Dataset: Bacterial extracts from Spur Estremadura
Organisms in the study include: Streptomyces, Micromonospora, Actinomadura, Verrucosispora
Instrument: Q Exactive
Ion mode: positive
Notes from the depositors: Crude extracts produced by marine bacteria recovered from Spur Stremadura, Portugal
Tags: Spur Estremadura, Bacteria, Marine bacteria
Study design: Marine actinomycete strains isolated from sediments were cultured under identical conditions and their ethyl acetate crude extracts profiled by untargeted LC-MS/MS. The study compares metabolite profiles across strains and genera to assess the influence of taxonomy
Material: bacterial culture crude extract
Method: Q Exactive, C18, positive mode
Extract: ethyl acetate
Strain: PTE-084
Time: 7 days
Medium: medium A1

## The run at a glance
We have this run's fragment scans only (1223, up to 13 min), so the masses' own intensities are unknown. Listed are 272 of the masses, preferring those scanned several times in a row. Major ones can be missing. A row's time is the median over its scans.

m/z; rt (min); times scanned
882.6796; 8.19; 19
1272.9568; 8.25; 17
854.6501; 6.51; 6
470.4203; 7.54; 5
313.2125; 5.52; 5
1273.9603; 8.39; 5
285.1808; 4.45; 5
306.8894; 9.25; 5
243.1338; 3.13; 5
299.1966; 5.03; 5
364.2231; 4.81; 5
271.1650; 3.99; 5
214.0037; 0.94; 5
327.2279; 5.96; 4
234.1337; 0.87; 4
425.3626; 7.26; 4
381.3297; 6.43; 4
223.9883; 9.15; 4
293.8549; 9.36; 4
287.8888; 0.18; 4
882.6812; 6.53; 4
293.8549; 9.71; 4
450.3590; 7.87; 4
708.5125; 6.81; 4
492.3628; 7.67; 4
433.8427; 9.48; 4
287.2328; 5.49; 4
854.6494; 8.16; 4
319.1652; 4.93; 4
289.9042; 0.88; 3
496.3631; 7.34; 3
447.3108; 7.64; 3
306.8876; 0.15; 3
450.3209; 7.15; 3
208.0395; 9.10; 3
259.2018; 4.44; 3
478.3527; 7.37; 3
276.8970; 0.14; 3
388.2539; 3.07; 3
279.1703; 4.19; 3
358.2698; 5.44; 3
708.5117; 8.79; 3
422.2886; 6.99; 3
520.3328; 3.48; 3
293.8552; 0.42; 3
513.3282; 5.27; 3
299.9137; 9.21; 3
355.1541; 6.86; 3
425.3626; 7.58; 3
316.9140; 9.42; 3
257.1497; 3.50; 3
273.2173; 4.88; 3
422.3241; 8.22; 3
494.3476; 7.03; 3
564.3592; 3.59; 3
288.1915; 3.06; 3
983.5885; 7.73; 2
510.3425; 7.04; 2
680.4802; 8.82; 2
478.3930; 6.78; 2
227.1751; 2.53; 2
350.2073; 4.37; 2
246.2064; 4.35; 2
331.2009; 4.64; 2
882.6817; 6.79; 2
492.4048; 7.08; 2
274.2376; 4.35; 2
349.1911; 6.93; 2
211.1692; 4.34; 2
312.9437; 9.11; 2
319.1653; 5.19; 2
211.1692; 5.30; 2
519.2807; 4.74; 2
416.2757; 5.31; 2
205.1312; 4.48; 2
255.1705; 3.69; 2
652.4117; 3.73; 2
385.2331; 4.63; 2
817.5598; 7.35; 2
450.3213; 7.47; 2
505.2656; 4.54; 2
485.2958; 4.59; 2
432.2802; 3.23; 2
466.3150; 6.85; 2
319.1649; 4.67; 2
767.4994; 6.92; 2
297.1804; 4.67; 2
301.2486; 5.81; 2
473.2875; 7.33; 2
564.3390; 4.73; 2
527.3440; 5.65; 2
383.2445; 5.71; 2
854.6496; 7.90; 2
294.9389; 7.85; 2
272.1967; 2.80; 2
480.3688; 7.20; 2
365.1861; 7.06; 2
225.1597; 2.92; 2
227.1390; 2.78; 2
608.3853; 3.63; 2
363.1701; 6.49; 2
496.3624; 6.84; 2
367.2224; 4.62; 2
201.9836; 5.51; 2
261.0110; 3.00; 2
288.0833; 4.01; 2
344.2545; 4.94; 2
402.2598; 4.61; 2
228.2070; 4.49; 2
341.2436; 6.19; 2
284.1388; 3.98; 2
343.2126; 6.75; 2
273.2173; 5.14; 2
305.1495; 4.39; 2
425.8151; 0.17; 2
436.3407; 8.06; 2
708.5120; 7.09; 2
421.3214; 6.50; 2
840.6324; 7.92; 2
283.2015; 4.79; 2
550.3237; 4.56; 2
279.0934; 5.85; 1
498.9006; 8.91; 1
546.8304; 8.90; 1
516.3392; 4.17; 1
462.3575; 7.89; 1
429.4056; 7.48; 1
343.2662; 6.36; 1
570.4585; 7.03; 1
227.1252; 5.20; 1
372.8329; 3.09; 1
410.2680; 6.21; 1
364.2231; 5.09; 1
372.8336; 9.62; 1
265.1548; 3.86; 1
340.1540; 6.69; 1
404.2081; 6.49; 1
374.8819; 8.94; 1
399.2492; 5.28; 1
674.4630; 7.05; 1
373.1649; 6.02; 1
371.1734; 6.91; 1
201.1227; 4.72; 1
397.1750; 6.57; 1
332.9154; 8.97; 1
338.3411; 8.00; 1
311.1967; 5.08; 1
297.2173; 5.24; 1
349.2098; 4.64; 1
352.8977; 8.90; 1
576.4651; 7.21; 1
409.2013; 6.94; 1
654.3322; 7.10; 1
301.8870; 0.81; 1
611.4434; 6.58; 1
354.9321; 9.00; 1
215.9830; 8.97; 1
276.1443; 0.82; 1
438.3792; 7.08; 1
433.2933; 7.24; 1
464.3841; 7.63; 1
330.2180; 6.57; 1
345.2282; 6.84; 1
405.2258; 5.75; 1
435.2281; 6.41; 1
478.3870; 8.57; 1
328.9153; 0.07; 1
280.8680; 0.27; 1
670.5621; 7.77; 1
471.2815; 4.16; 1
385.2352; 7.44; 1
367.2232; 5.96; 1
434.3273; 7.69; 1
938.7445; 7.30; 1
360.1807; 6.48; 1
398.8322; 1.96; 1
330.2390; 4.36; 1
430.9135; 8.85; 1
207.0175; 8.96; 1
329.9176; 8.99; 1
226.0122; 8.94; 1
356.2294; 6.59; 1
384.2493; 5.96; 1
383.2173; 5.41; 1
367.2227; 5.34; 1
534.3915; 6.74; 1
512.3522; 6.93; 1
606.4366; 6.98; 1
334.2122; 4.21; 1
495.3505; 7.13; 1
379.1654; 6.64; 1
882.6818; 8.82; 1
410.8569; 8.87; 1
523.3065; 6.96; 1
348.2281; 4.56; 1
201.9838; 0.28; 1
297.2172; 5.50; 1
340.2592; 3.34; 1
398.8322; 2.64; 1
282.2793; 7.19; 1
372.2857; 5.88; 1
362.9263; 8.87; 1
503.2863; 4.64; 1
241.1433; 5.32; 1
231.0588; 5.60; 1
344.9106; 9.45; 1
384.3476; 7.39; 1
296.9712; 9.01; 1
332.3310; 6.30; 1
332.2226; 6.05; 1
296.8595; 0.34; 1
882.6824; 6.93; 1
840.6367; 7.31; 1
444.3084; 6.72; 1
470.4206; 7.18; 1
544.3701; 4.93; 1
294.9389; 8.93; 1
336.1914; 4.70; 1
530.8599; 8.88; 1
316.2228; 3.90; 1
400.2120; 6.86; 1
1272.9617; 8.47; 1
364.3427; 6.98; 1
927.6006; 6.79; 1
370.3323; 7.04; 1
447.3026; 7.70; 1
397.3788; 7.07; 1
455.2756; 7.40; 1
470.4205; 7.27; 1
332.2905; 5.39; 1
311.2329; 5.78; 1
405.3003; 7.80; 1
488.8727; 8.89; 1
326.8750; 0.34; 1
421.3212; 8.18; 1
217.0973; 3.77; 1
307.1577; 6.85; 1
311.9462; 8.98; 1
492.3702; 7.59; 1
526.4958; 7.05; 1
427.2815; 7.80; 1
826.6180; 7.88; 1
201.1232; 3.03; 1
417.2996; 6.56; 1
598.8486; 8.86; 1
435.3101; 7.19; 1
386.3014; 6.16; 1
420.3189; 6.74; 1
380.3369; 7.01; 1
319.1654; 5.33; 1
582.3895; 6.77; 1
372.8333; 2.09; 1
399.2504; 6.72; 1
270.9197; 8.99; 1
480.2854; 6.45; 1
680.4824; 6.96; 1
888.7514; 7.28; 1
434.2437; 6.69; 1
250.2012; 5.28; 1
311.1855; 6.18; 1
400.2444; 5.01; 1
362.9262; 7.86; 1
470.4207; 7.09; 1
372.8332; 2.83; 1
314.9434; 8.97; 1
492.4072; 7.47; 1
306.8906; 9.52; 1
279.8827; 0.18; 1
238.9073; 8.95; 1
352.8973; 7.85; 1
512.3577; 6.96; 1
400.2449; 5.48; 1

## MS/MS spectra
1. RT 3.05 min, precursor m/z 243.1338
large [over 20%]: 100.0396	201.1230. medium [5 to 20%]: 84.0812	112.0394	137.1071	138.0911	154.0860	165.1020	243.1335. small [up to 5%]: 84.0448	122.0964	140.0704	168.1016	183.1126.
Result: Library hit: UNII-73HDP58ZFK; C11H18N2O4; [M+H]+; CC(=O)N(O)CCCCCN1C(=O)CCC1=O. The spectrum does not separate it from CC(=O)N(O)CCCCCn1c(O)ccc1O. Compound class: Organic acids and derivatives > Carboxylic acids and derivatives.
Assigned peaks: 84.0812 = C5H10N+; 100.0396 = C4H6NO2+; 112.0394 = C5H6NO2+; 122.0964 = C8H12N+; 137.1071 = C8H13N2+; 138.0911 = C8H12NO+; 140.0704 = C7H10NO2+; 154.0860 = C8H12NO2+; 165.1020 = C9H13N2O+; 168.1016 = C9H14NO2+; 183.1126 = C9H15N2O2+; 201.1230 = C9H17N2O3+; 243.1335 = precursor

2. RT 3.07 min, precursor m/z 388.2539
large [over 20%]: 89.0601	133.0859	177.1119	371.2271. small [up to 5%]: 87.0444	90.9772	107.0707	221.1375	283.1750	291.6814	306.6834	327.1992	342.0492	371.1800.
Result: [M+NH4]+ of C16H34O9: Octaethylene glycol, OCCOCCOCCOCCOCCOCCOCCOCCO. Likely class: Organooxygen compounds.
Assigned peaks: 89.0601 = C4H9O2+ from *CCOCCO; 133.0859 = C6H13O3+ from *CCOCCOCCO; 177.1119 = C8H17O4+ from *CCOCCOCCOCCO; 371.2271 = C16H35O9+
Possible structures for C16H34O9 [M+NH4]+ (probability): Octaethylene glycol, OCCOCCOCCOCCOCCOCCOCCOCCO 91%; none of these 9%

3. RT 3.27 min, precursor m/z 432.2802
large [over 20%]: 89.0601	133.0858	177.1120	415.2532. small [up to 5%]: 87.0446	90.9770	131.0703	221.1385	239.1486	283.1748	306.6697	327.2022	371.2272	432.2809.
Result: [M+NH4]+ of C18H38O10, probably Nonaethylene glycol, OCCOCCOCCOCCOCCOCCOCCOCCOCCO. Likely class: Organooxygen compounds.
Assigned peaks: 87.0446 = C4H7O2+; 89.0601 = C4H9O2+ from *CCOCCO; 133.0858 = C6H13O3+ from *CCOCCOCCO; 177.1120 = C8H17O4+ from *CCOCCOCCOCCO; 415.2532 = C18H39O10+; 432.2809 = precursor
Possible structures for C18H38O10 [M+NH4]+ (probability): Nonaethylene glycol, OCCOCCOCCOCCOCCOCCOCCOCCOCCO 88%; none of these 12%

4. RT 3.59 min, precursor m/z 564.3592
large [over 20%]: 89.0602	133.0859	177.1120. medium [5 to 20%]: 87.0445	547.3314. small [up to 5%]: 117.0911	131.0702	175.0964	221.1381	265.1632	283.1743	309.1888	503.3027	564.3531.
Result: [M+NH4]+ of dodecaethylene glycol (C24H50O13); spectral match. OCCOCCOCCOCCOCCOCCOCCOCCOCCOCCOCCOCCO. Compound class: Organooxygen compounds.
Assigned peaks: 87.0445 = C4H7O2+; 89.0602 = C4H9O2+ from *CCOCCO; 117.0911 = C6H13O2+; 131.0702 = C6H11O3+; 133.0859 = C6H13O3+ from *CCOCCOCCO; 175.0964 = C8H15O4+; 177.1120 = C8H17O4+ from *CCOCCOCCOCCO; 221.1381 = C10H21O5+ from *CCOCCOCCOCCOCCO; 547.3314 = C24H51O13+

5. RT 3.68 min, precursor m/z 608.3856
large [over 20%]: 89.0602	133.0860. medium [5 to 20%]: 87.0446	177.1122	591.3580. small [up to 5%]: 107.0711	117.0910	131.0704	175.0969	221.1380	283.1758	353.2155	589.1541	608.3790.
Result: Level 3: C26H54O14 | [M+NH4]+ | HO-PEG13-OH or isomer | OCCOCCOCCOCCOCCOCCOCCOCCOCCOCCOCCOCCOCCO.
Assigned peaks: 87.0446 = C4H7O2+; 89.0602 = C4H9O2+; 117.0910 = C6H13O2+; 133.0860 = C6H13O3+; 177.1122 = C8H17O4+; 221.1380 = C10H21O5+

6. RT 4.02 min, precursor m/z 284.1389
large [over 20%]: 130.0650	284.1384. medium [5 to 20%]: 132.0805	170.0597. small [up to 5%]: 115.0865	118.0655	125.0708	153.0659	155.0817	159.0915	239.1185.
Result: [M+H]+, C16H17N3O2, O=C1NC(Cc2c[nH]c3ccccc23)C(=O)N2CCCC12, cyclo(L-Trp-L-Pro) [level 2]. Belongs to Organic acids and derivatives > Carboxylic acids and derivatives.
Assigned peaks: 115.0865 = C5H11N2O+; 118.0655 = C8H8N+ from *c1c[nH]c2ccccc12; 125.0708 = C6H9N2O+; 130.0650 = C9H8N+ indolylmethyl (quinolinium); 132.0805 = C9H10N+ from *Cc1c[nH]c2ccccc12; 153.0659 = C7H9N2O2+ from *C1NC(=O)C2CCCN2C1=O; 155.0817 = C7H11N2O2+ from *C1NC(=O)C2CCCN2C1=O; 159.0915 = C10H11N2+ tryptophan immonium; 170.0597 = C11H8NO+; 239.1185 = C15H15N2O+; 284.1384 = precursor

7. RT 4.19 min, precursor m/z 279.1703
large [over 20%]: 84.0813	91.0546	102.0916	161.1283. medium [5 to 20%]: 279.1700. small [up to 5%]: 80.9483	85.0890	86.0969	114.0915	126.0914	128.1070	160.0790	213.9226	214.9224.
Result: [M+H]+ of C15H22N2O3, probably N-(5-acetamidopentyl)-N-hydroxy-2-phenylacetamide, CC(=O)NCCCCCN(O)C(=O)Cc1ccccc1. Likely class: Benzene and substituted derivatives.
Assigned peaks: 84.0813 = C5H10N+; 91.0546 = C7H7+ benzyl/tropylium; 102.0916 = C5H12NO+ from *CCCNC(C)=O; 161.1283 = C7H17N2O2+ from *N(O)CCCCCNC(C)=O; 279.1700 = precursor
Possible structures for C15H22N2O3 [M+H]+ (probability): N-(5-acetamidopentyl)-N-hydroxy-2-phenylacetamide, CC(=O)NCCCCCN(O)C(=O)Cc1ccccc1 74%; none of these 26%

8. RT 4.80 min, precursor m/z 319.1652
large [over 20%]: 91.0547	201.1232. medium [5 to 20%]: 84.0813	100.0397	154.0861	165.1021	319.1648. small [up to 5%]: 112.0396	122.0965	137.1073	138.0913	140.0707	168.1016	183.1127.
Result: [M+H]+ of C17H22N2O4; best candidate, uncertain: Terragine B, O=C(Cc1ccccc1)N(O)CCCCCN1C(=O)CCC1=O.
Assigned peaks: 84.0813 = C5H10N+; 91.0547 = C7H7+; 100.0397 = C4H6NO2+; 137.1073 = C8H13N2+; 138.0913 = C8H12NO+; 154.0861 = C8H12NO2+; 165.1021 = C9H13N2O+; 183.1127 = C9H15N2O2+; 201.1232 = C9H17N2O3+; 319.1648 = precursor
Possible structures for C17H22N2O4 [M+H]+ (probability): Terragine B, O=C(Cc1ccccc1)N(O)CCCCCN1C(=O)CCC1=O 64%; none of these 36%

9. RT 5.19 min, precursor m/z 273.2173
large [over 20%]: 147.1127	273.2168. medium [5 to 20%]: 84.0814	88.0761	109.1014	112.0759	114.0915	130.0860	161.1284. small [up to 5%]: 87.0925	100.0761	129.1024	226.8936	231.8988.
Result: Tentatively Lys-C8:0, CCCCCCCC(=O)NC(CCCCN)C(=O)O or a related isomer (C14H28N2O3, [M+H]+). Likely class: Carboxylic acids and derivatives.
Assigned peaks: 84.0814 = C5H10N+; 88.0761 = C4H10NO+; 100.0761 = C5H10NO+; 109.1014 = C8H13+; 112.0759 = C6H10NO+; 114.0915 = C6H12NO+; 130.0860 = C6H12NO2+; 147.1127 = C6H15N2O2+; 161.1284 = C7H17N2O2+; 273.2168 = precursor

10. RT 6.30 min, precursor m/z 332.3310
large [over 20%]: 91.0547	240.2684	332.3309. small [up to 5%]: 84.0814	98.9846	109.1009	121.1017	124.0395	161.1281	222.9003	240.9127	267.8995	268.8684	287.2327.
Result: [M]+ of C23H42N; probably Benzyl-dimethyl-tetradecylammonium, CCCCCCCCCCCCCC[N+](C)(C)Cc1ccccc1 or a near isomer. Likely class: Benzene and substituted derivatives.
Assigned peaks: 84.0814 = C5H10N+; 91.0547 = C7H7+; 240.2684 = C16H34N+; 332.3309 = precursor
Possible structures for C23H42N [M]+ (probability): Benzyl-dimethyl-tetradecylammonium, CCCCCCCCCCCCCC[N+](C)(C)Cc1ccccc1 47%; none of these 53%

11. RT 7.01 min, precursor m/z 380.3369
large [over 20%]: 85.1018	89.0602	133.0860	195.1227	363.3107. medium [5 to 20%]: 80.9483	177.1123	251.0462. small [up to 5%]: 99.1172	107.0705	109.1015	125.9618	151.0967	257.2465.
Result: [M+NH4]+ of C20H42O5; probably 3,6,9,12-Tetraoxatetracosan-1-ol, CCCCCCCCCCCCOCCOCCOCCOCCO or a near isomer. Likely class: Organooxygen compounds.
Assigned peaks: 85.1018 = C6H13+; 107.0705 = C4H11O3+; 109.1015 = C8H13+; 151.0967 = C6H15O4+; 195.1227 = C8H19O5+; 363.3107 = C20H43O5+

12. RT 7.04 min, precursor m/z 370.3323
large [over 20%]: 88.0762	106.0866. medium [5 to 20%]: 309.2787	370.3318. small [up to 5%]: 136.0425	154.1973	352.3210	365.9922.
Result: Likely the lipid FA 18:1 amide of diethanolamine (C22H43NO3, [M+H]+).
Assigned peaks: 88.0762 = C4H10NO+; 106.0866 = C4H12NO2+; 309.2787 = C20H37O2+; 370.3318 = precursor

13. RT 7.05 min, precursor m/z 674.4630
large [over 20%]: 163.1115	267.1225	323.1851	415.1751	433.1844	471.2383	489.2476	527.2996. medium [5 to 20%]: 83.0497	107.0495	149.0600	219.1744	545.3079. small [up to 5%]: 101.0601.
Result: [M+NH4]+ of C39H60O8, probably CC(C)(C)c1cc(CCC(=O)OCC(CO)(CO)COC(=O)CCc2cc(C(C)(C)C)c(O)c(C(C)(C)C)c2)cc(C(C)(C)C)c1O. Likely class: Benzene and substituted derivatives.
Assigned peaks: 83.0497 = C5H7O+; 101.0601 = C5H9O2+; 107.0495 = C7H7O+ hydroxybenzyl; 149.0600 = C9H9O2+; 163.1115 = C11H15O+; 219.1744 = C15H23O+ from *Cc1cc(C(C)(C)C)c(O)c(C(C)(C)C)c1; 267.1225 = C14H19O5+; 323.1851 = C18H27O5+; 489.2476 = C27H37O8+
Possible structures for C39H60O8 [M+NH4]+ (probability): CC(C)(C)c1cc(CCC(=O)OCC(CO)(CO)COC(=O)CCc2cc(C(C)(C)C)c(O)c(C(C)(C)C)c2)cc(C(C)(C)C)c1O 77%; none of these 23%

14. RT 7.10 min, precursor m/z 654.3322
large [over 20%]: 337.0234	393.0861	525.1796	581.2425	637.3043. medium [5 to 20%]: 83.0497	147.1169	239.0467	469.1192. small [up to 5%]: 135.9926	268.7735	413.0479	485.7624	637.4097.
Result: [M+NH4]+ of C33H50O8P2; best candidate, uncertain: CC(C)(C)c1ccc(OP2(=O)OCC3(CO2)COP(=O)(Oc2ccc(C(C)(C)C)cc2C(C)(C)C)OC3)c(C(C)(C)C)c1. Likely class: Organic phosphoric acids and derivatives.
Assigned peaks: 83.0497 = C5H7O+; 147.1169 = C11H15+; 239.0467 = C11H12O4P+; 337.0234 = C11H15O8P2+; 393.0861 = C15H23O8P2+; 469.1192 = C21H27O8P2+; 525.1796 = C25H35O8P2+; 581.2425 = C29H43O8P2+; 637.3043 = C33H51O8P2+
Possible structures for C33H50O8P2 [M+NH4]+ (probability): CC(C)(C)c1ccc(OP2(=O)OCC3(CO2)COP(=O)(Oc2ccc(C(C)(C)C)cc2C(C)(C)C)OC3)c(C(C)(C)C)c1 66%; none of these 34%

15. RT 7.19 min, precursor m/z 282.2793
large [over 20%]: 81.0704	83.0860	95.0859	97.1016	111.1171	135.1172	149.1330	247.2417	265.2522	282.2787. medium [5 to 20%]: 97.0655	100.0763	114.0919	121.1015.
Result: A weak lead: FA 18:1 amide, C18H35NO, [M+H]+.
Assigned peaks: 81.0704 = C6H9+; 83.0860 = C6H11+; 95.0859 = C7H11+; 97.0655 = C6H9O+; 97.1016 = C7H13+; 100.0763 = C5H10NO+; 111.1171 = C8H15+; 114.0919 = C6H12NO+; 121.1015 = C9H13+; 135.1172 = C10H15+; 149.1330 = C11H17+; 247.2417 = C18H31+; 265.2522 = C18H33O+; 282.2787 = precursor

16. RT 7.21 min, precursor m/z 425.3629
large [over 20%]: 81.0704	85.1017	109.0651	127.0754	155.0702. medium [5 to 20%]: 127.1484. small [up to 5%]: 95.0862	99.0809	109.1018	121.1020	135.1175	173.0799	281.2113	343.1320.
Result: [M+H]+ of C26H48O4, probably DINCH, CC(C)CCCCCCOC(=O)C1CCCCC1C(=O)OCCCCCCC(C)C. Likely class: Fatty Acyls.
Assigned peaks: 81.0704 = C6H9+; 85.1017 = C6H13+ from *CCCC(C)C; 109.0651 = C7H9O+; 127.0754 = C7H11O2+; 127.1484 = C9H19+ from *CCCCCCC(C)C; 155.0702 = C8H11O3+
Possible structures for C26H48O4 [M+H]+ (probability): DINCH, CC(C)CCCCCCOC(=O)C1CCCCC1C(=O)OCCCCCCC(C)C 82%; dinonyl cyclohexane-1,2-dicarboxylate, CCCCCCCCCOC(=O)C1CCCCC1C(=O)OCCCCCCCCC 4%; none of these 14%

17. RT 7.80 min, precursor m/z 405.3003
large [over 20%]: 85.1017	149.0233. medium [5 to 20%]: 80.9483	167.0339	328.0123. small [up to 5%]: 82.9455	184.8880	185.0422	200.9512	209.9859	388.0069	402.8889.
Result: Tentatively 2-O-(6-methylheptyl) 1-O-nonyl benzene-1,2-dicarboxylate, CCCCCCCCCOC(=O)c1ccccc1C(=O)OCCCCCC(C)C or a related isomer (C25H40O4, [M+H]+). Likely class: Benzene and substituted derivatives.
Assigned peaks: 85.1017 = C6H13+; 149.0233 = C8H5O3+; 167.0339 = C8H7O4+

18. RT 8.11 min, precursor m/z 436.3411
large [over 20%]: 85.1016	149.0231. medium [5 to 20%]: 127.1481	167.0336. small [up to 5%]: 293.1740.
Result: [M+NH4]+ of C26H42O4; probably Diisononyl phthalate, CC(C)CCCCCCOC(=O)c1ccccc1C(=O)OCCCCCCC(C)C or a near isomer. Likely class: Benzene and substituted derivatives.
Assigned peaks: 85.1016 = C6H13+; 127.1481 = C9H19+; 149.0231 = C8H5O3+; 167.0336 = C8H7O4+

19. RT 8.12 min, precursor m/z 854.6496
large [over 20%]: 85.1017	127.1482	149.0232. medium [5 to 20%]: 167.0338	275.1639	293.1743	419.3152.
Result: Tentatively Diisononyl phthalate, CC(C)CCCCCCOC(=O)c1ccccc1C(=O)OCCCCCCC(C)C or a related isomer (C26H42O4, [2M+NH4]+). Likely class: Benzene and substituted derivatives. This ion alone may not settle the call.
Assigned peaks: 85.1017 = C6H13+; 127.1482 = C9H19+; 149.0232 = C8H5O3+; 167.0338 = C8H7O4+; 275.1639 = C17H23O3+; 293.1743 = C17H25O4+; 419.3152 = C26H43O4+

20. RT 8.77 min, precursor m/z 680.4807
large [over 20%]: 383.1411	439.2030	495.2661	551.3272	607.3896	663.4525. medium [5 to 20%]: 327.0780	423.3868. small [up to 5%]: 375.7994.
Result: Tris(2,4-di-tert-butylphenyl)phosphate, CC(C)(C)c1ccc(OP(=O)(Oc2ccc(C(C)(C)C)cc2C(C)(C)C)Oc2ccc(C(C)(C)C)cc2C(C)(C)C)c(C(C)(C)C)c1 or a close isomer (C42H63O4P, [M+NH4]+). Likely class: Organic phosphoric acids and derivatives.
Assigned peaks: 327.0780 = C18H16O4P+; 383.1411 = C22H24O4P+; 439.2030 = C26H32O4P+; 495.2661 = C30H40O4P+; 551.3272 = C34H48O4P+; 607.3896 = C38H56O4P+; 663.4525 = C42H64O4P+
Possible structures for C42H63O4P [M+NH4]+ (probability): Tris(2,4-di-tert-butylphenyl)phosphate, CC(C)(C)c1ccc(OP(=O)(Oc2ccc(C(C)(C)C)cc2C(C)(C)C)Oc2ccc(C(C)(C)C)cc2C(C)(C)C)c(C(C)(C)C)c1 42%; none of these 58%

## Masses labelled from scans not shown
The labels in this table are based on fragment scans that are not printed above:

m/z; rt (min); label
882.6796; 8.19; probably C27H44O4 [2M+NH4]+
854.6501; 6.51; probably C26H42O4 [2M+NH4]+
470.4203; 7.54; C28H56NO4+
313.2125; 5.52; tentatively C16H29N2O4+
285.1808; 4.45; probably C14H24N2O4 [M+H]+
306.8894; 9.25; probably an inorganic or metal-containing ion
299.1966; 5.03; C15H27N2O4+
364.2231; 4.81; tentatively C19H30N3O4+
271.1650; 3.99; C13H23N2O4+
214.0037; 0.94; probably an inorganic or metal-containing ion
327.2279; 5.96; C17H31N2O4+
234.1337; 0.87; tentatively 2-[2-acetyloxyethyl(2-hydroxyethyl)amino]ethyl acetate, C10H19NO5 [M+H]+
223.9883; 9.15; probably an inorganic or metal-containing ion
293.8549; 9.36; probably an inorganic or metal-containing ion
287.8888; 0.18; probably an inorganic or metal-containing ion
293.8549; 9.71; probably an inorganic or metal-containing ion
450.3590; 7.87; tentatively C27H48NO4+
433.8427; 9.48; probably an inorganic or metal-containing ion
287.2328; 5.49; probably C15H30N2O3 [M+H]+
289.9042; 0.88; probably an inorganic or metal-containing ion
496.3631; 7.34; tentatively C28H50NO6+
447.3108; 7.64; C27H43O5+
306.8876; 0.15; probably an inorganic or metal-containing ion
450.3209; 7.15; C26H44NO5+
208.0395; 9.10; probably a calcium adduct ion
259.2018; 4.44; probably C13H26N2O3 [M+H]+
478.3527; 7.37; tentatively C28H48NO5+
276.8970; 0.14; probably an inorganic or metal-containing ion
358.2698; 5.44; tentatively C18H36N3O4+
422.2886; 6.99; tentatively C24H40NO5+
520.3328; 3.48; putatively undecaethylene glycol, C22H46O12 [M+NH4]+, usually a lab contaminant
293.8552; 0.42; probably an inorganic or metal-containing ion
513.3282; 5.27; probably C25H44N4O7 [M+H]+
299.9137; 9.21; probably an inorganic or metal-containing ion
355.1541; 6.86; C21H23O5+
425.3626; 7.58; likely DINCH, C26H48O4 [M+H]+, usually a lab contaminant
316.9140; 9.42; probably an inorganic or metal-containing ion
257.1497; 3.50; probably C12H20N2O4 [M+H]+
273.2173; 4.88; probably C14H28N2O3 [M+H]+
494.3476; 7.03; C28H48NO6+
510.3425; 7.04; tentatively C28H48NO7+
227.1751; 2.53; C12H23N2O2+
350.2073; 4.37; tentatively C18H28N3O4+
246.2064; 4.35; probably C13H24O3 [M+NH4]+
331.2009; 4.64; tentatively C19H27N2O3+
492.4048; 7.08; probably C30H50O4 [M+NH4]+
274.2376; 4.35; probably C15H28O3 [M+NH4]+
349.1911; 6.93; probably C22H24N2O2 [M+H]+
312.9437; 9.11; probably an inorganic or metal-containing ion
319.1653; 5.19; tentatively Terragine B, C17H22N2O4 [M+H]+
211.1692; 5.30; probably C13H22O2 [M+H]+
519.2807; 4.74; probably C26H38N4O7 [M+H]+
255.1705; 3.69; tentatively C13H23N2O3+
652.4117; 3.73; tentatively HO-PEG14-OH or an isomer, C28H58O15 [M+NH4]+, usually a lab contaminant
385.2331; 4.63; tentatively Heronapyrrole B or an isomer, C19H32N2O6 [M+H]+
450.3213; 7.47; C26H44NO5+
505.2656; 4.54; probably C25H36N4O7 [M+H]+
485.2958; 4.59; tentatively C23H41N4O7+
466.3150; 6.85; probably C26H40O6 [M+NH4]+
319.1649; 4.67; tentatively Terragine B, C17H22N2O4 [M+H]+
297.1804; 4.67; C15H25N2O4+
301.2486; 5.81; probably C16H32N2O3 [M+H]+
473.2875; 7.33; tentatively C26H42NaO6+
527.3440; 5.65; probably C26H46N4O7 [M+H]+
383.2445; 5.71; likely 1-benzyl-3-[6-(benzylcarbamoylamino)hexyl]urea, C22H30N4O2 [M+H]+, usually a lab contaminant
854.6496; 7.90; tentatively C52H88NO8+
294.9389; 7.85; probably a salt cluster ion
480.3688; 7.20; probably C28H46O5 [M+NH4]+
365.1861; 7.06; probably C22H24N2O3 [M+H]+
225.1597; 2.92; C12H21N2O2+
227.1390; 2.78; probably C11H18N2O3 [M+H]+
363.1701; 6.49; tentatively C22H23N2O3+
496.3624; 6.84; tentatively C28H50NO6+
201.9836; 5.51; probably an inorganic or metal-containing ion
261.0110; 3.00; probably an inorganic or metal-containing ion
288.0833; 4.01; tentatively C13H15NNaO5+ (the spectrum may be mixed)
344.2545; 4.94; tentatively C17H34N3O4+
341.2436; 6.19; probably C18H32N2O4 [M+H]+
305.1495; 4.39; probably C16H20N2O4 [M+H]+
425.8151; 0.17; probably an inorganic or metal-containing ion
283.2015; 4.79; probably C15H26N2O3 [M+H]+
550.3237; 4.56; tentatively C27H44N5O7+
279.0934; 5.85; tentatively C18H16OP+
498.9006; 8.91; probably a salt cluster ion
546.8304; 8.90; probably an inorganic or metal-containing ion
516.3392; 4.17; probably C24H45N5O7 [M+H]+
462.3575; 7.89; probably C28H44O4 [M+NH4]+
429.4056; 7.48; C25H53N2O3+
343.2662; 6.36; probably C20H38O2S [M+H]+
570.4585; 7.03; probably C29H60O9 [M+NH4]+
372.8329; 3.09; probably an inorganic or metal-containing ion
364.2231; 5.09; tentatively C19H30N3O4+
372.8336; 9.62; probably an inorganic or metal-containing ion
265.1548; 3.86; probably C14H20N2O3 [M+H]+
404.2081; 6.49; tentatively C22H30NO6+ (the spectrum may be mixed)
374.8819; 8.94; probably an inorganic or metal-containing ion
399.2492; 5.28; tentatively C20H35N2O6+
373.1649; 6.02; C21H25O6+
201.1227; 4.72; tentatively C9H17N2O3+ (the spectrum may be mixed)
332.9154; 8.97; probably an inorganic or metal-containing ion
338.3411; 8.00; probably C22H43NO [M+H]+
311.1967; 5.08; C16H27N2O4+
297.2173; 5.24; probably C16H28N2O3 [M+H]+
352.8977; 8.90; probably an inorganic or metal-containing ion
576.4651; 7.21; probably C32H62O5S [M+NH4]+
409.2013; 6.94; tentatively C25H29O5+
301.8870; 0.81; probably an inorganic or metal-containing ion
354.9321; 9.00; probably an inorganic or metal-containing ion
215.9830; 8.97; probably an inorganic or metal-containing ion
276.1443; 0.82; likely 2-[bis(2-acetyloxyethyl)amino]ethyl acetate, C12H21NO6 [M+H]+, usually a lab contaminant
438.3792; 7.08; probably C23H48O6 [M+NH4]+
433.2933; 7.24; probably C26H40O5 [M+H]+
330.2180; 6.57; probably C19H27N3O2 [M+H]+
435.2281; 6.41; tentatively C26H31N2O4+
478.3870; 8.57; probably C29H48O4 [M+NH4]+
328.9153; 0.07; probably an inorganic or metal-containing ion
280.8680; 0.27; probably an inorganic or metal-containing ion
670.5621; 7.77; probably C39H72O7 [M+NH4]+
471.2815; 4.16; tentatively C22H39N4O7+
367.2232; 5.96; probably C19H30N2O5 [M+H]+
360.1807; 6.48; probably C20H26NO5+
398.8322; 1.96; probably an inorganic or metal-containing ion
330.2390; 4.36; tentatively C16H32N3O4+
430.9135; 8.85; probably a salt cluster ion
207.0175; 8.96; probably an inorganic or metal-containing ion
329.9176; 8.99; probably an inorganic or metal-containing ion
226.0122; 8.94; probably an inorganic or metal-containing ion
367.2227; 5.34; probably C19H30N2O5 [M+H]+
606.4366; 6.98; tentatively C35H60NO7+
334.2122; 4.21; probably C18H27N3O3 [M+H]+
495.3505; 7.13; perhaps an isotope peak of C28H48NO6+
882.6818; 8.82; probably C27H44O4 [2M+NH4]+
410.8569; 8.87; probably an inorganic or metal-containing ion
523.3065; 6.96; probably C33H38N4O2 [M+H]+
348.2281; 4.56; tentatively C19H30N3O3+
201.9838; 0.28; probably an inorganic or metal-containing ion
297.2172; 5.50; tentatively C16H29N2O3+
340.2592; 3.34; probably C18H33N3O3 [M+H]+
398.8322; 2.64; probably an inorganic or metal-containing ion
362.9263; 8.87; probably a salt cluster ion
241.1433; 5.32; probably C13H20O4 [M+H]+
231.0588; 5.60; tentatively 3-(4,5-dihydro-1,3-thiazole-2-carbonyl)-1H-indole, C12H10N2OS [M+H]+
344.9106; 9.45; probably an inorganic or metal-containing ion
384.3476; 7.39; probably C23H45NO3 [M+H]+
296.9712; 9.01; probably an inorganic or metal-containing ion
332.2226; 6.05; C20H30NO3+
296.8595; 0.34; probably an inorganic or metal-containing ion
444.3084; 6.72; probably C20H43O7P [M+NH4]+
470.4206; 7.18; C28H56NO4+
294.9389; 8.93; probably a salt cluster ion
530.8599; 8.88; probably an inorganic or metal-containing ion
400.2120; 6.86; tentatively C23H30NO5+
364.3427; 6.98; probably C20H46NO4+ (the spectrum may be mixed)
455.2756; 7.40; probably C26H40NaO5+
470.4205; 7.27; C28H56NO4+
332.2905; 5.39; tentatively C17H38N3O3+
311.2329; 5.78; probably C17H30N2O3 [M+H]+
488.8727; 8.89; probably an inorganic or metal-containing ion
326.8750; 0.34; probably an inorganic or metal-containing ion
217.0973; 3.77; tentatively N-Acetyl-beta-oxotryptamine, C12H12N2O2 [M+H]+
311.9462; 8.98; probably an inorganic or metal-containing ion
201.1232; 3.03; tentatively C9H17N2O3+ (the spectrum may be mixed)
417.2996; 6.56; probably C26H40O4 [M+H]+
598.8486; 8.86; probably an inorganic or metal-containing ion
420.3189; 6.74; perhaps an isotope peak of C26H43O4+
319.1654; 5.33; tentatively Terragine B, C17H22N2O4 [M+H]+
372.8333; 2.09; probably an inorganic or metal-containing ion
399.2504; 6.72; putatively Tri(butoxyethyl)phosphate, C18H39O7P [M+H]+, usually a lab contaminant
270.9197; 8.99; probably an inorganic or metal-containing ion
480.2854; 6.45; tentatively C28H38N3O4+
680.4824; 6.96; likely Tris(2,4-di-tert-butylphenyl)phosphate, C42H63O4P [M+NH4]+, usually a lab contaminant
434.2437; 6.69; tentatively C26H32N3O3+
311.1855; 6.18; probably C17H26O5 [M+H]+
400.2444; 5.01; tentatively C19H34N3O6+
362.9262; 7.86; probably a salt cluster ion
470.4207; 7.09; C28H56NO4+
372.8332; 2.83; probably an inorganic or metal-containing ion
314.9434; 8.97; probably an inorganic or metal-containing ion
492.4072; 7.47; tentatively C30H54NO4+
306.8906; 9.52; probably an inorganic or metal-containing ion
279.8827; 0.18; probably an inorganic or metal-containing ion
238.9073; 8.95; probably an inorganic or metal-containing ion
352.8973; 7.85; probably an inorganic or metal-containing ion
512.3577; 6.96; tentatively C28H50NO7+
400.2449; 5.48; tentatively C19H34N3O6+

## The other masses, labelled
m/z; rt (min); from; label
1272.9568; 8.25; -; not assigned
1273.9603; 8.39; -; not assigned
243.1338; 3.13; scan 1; putatively UNII-73HDP58ZFK or an isomer, C11H18N2O4 [M+H]+
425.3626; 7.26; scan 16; likely DINCH, C26H48O4 [M+H]+, usually a lab contaminant
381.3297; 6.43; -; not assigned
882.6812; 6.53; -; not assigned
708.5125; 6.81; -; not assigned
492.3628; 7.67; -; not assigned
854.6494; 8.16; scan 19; tentatively Diisononyl phthalate or an isomer, C26H42O4 [2M+NH4]+, usually a lab contaminant
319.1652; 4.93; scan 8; tentatively Terragine B, C17H22N2O4 [M+H]+
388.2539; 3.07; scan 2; Octaethylene glycol, C16H34O9 [M+NH4]+, usually a lab contaminant
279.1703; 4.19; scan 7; likely N-(5-acetamidopentyl)-N-hydroxy-2-phenylacetamide, C15H22N2O3 [M+H]+
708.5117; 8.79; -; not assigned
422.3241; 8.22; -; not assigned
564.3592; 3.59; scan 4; putatively dodecaethylene glycol, C24H50O13 [M+NH4]+, usually a lab contaminant
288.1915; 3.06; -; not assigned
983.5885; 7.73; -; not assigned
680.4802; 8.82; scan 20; Tris(2,4-di-tert-butylphenyl)phosphate or an isomer, C42H63O4P [M+NH4]+, usually a lab contaminant
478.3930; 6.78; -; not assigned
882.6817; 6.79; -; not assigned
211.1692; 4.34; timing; probably [M+H-H2O]+ of the molecule that gives 246.2064 (C13H24O3)
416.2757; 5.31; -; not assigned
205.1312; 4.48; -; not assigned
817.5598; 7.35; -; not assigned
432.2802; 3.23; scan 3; likely Nonaethylene glycol, C18H38O10 [M+NH4]+, usually a lab contaminant
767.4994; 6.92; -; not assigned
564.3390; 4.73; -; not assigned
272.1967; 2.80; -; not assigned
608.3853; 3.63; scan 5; tentatively HO-PEG13-OH or an isomer, C26H54O14 [M+NH4]+, usually a lab contaminant
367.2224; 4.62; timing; probably [M+H-H2O]+ of the molecule that gives 385.2331 (tentatively Heronapyrrole B or an isomer)
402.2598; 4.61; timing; probably [M+NH4]+ of the molecule that gives 385.2331 (tentatively Heronapyrrole B or an isomer)
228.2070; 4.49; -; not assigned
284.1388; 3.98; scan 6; putatively cyclo(L-Trp-L-Pro), C16H17N3O2 [M+H]+
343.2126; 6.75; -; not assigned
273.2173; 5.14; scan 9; tentatively Lys-C8:0 or an isomer, C14H28N2O3 [M+H]+
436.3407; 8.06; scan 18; likely Diisononyl phthalate or an isomer, C26H42O4 [M+NH4]+, usually a lab contaminant
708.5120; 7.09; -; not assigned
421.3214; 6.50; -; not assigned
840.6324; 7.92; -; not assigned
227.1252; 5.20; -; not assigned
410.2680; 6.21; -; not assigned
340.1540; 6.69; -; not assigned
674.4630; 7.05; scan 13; likely CC(C)(C)c1cc(CCC(=O)OCC(CO)(CO)COC(=O)CCc2cc(C(C)(C)C)c(O)c(C(C)(C)C)c2)cc(C(C)(C)C)c1O, C39H60O8 [M+NH4]+, usually a lab contaminant
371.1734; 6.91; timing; probably [M+Na]+ of the molecule that gives 349.1911 (C22H24N2O2)
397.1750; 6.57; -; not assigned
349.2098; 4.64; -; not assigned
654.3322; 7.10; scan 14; tentatively CC(C)(C)c1ccc(OP2(=O)OCC3(CO2)COP(=O)(Oc2ccc(C(C)(C)C)cc2C(C)(C)C)OC3)c(C(C)(C)C)c1, C33H50O8P2 [M+NH4]+, usually a lab contaminant
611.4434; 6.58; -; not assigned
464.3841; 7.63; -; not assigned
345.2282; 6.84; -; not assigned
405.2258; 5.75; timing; probably [M+Na]+ of the molecule that gives 383.2445 (C22H30N4O2), usually a lab contaminant
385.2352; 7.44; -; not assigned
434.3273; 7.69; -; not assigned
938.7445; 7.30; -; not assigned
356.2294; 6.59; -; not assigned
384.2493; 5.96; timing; probably [M+NH4]+ of the molecule that gives 367.2232 (C19H30N2O5)
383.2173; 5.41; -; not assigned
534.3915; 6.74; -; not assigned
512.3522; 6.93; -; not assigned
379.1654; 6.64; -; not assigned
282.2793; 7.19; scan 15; tentatively FA 18:1 amide, C18H35NO [M+H]+, usually a lab contaminant
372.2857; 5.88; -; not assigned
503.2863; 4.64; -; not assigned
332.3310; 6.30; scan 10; likely Benzyl-dimethyl-tetradecylammonium or an isomer, C23H42N [M]+, usually a lab contaminant
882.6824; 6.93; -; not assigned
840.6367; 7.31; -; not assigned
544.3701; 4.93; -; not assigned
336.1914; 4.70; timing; probably [M+NH4]+ of the molecule that gives 319.1649 (tentatively Terragine B)
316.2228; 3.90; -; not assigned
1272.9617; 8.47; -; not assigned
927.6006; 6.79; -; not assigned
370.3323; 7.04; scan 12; likely FA 18:1 amide of diethanolamine, C22H43NO3 [M+H]+, usually a lab contaminant
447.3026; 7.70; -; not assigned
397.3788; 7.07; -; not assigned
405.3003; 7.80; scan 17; tentatively 2-O-(6-methylheptyl) 1-O-nonyl benzene-1,2-dicarboxylate or an isomer, C25H40O4 [M+H]+, usually a lab contaminant
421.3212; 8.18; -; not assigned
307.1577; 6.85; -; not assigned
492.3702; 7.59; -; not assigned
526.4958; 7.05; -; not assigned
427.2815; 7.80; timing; probably [M+Na]+ of the molecule that gives 405.3003 (C25H40O4), usually a lab contaminant
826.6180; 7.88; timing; probably [2M+NH4]+ of the molecule that gives 405.3003 (C25H40O4), usually a lab contaminant
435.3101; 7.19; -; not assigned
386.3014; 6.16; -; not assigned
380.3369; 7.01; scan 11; likely 3,6,9,12-Tetraoxatetracosan-1-ol or an isomer, C20H42O5 [M+NH4]+, usually a lab contaminant
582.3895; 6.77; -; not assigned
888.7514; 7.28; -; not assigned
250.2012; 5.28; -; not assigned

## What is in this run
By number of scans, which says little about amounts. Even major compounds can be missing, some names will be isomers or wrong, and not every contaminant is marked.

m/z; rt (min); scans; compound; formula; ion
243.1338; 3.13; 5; putatively UNII-73HDP58ZFK or an isomer; C11H18N2O4; [M+H]+
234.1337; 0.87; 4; tentatively 2-[2-acetyloxyethyl(2-hydroxyethyl)amino]ethyl acetate; C10H19NO5; [M+H]+
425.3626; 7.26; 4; likely DINCH, usually a lab contaminant; C26H48O4; [M+H]+
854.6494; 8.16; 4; tentatively Diisononyl phthalate or an isomer, usually a lab contaminant; C26H42O4; [2M+NH4]+
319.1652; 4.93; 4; tentatively Terragine B; C17H22N2O4; [M+H]+
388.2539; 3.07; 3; Octaethylene glycol, usually a lab contaminant; C16H34O9; [M+NH4]+
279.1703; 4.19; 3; likely N-(5-acetamidopentyl)-N-hydroxy-2-phenylacetamide; C15H22N2O3; [M+H]+
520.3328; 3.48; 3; putatively undecaethylene glycol, usually a lab contaminant; C22H46O12; [M+NH4]+
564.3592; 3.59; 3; putatively dodecaethylene glycol, usually a lab contaminant; C24H50O13; [M+NH4]+
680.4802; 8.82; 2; Tris(2,4-di-tert-butylphenyl)phosphate or an isomer, usually a lab contaminant; C42H63O4P; [M+NH4]+
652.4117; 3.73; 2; tentatively HO-PEG14-OH or an isomer, usually a lab contaminant; C28H58O15; [M+NH4]+
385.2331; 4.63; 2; tentatively Heronapyrrole B or an isomer; C19H32N2O6; [M+H]+
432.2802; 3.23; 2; likely Nonaethylene glycol, usually a lab contaminant; C18H38O10; [M+NH4]+
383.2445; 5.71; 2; likely 1-benzyl-3-[6-(benzylcarbamoylamino)hexyl]urea, usually a lab contaminant; C22H30N4O2; [M+H]+
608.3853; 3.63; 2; tentatively HO-PEG13-OH or an isomer, usually a lab contaminant; C26H54O14; [M+NH4]+
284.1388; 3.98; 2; putatively cyclo(L-Trp-L-Pro); C16H17N3O2; [M+H]+
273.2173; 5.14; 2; tentatively Lys-C8:0 or an isomer; C14H28N2O3; [M+H]+
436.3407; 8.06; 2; likely Diisononyl phthalate or an isomer, usually a lab contaminant; C26H42O4; [M+NH4]+
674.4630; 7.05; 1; likely CC(C)(C)c1cc(CCC(=O)OCC(CO)(CO)COC(=O)CCc2cc(C(C)(C)C)c(O)c(C(C)(C)C)c2)cc(C(C)(C)C)c1O, usually a lab contaminant; C39H60O8; [M+NH4]+
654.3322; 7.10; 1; tentatively CC(C)(C)c1ccc(OP2(=O)OCC3(CO2)COP(=O)(Oc2ccc(C(C)(C)C)cc2C(C)(C)C)OC3)c(C(C)(C)C)c1, usually a lab contaminant; C33H50O8P2; [M+NH4]+
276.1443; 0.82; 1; likely 2-[bis(2-acetyloxyethyl)amino]ethyl acetate, usually a lab contaminant; C12H21NO6; [M+H]+
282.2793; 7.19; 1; tentatively FA 18:1 amide, usually a lab contaminant; C18H35NO; [M+H]+
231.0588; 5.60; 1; tentatively 3-(4,5-dihydro-1,3-thiazole-2-carbonyl)-1H-indole; C12H10N2OS; [M+H]+
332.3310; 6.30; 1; likely Benzyl-dimethyl-tetradecylammonium or an isomer, usually a lab contaminant; C23H42N; [M]+
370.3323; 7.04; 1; likely FA 18:1 amide of diethanolamine, usually a lab contaminant; C22H43NO3; [M+H]+
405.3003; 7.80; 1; tentatively 2-O-(6-methylheptyl) 1-O-nonyl benzene-1,2-dicarboxylate or an isomer, usually a lab contaminant; C25H40O4; [M+H]+
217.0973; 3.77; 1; tentatively N-Acetyl-beta-oxotryptamine; C12H12N2O2; [M+H]+
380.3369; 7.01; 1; likely 3,6,9,12-Tetraoxatetracosan-1-ol or an isomer, usually a lab contaminant; C20H42O5; [M+NH4]+
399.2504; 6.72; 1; putatively Tri(butoxyethyl)phosphate, usually a lab contaminant; C18H39O7P; [M+H]+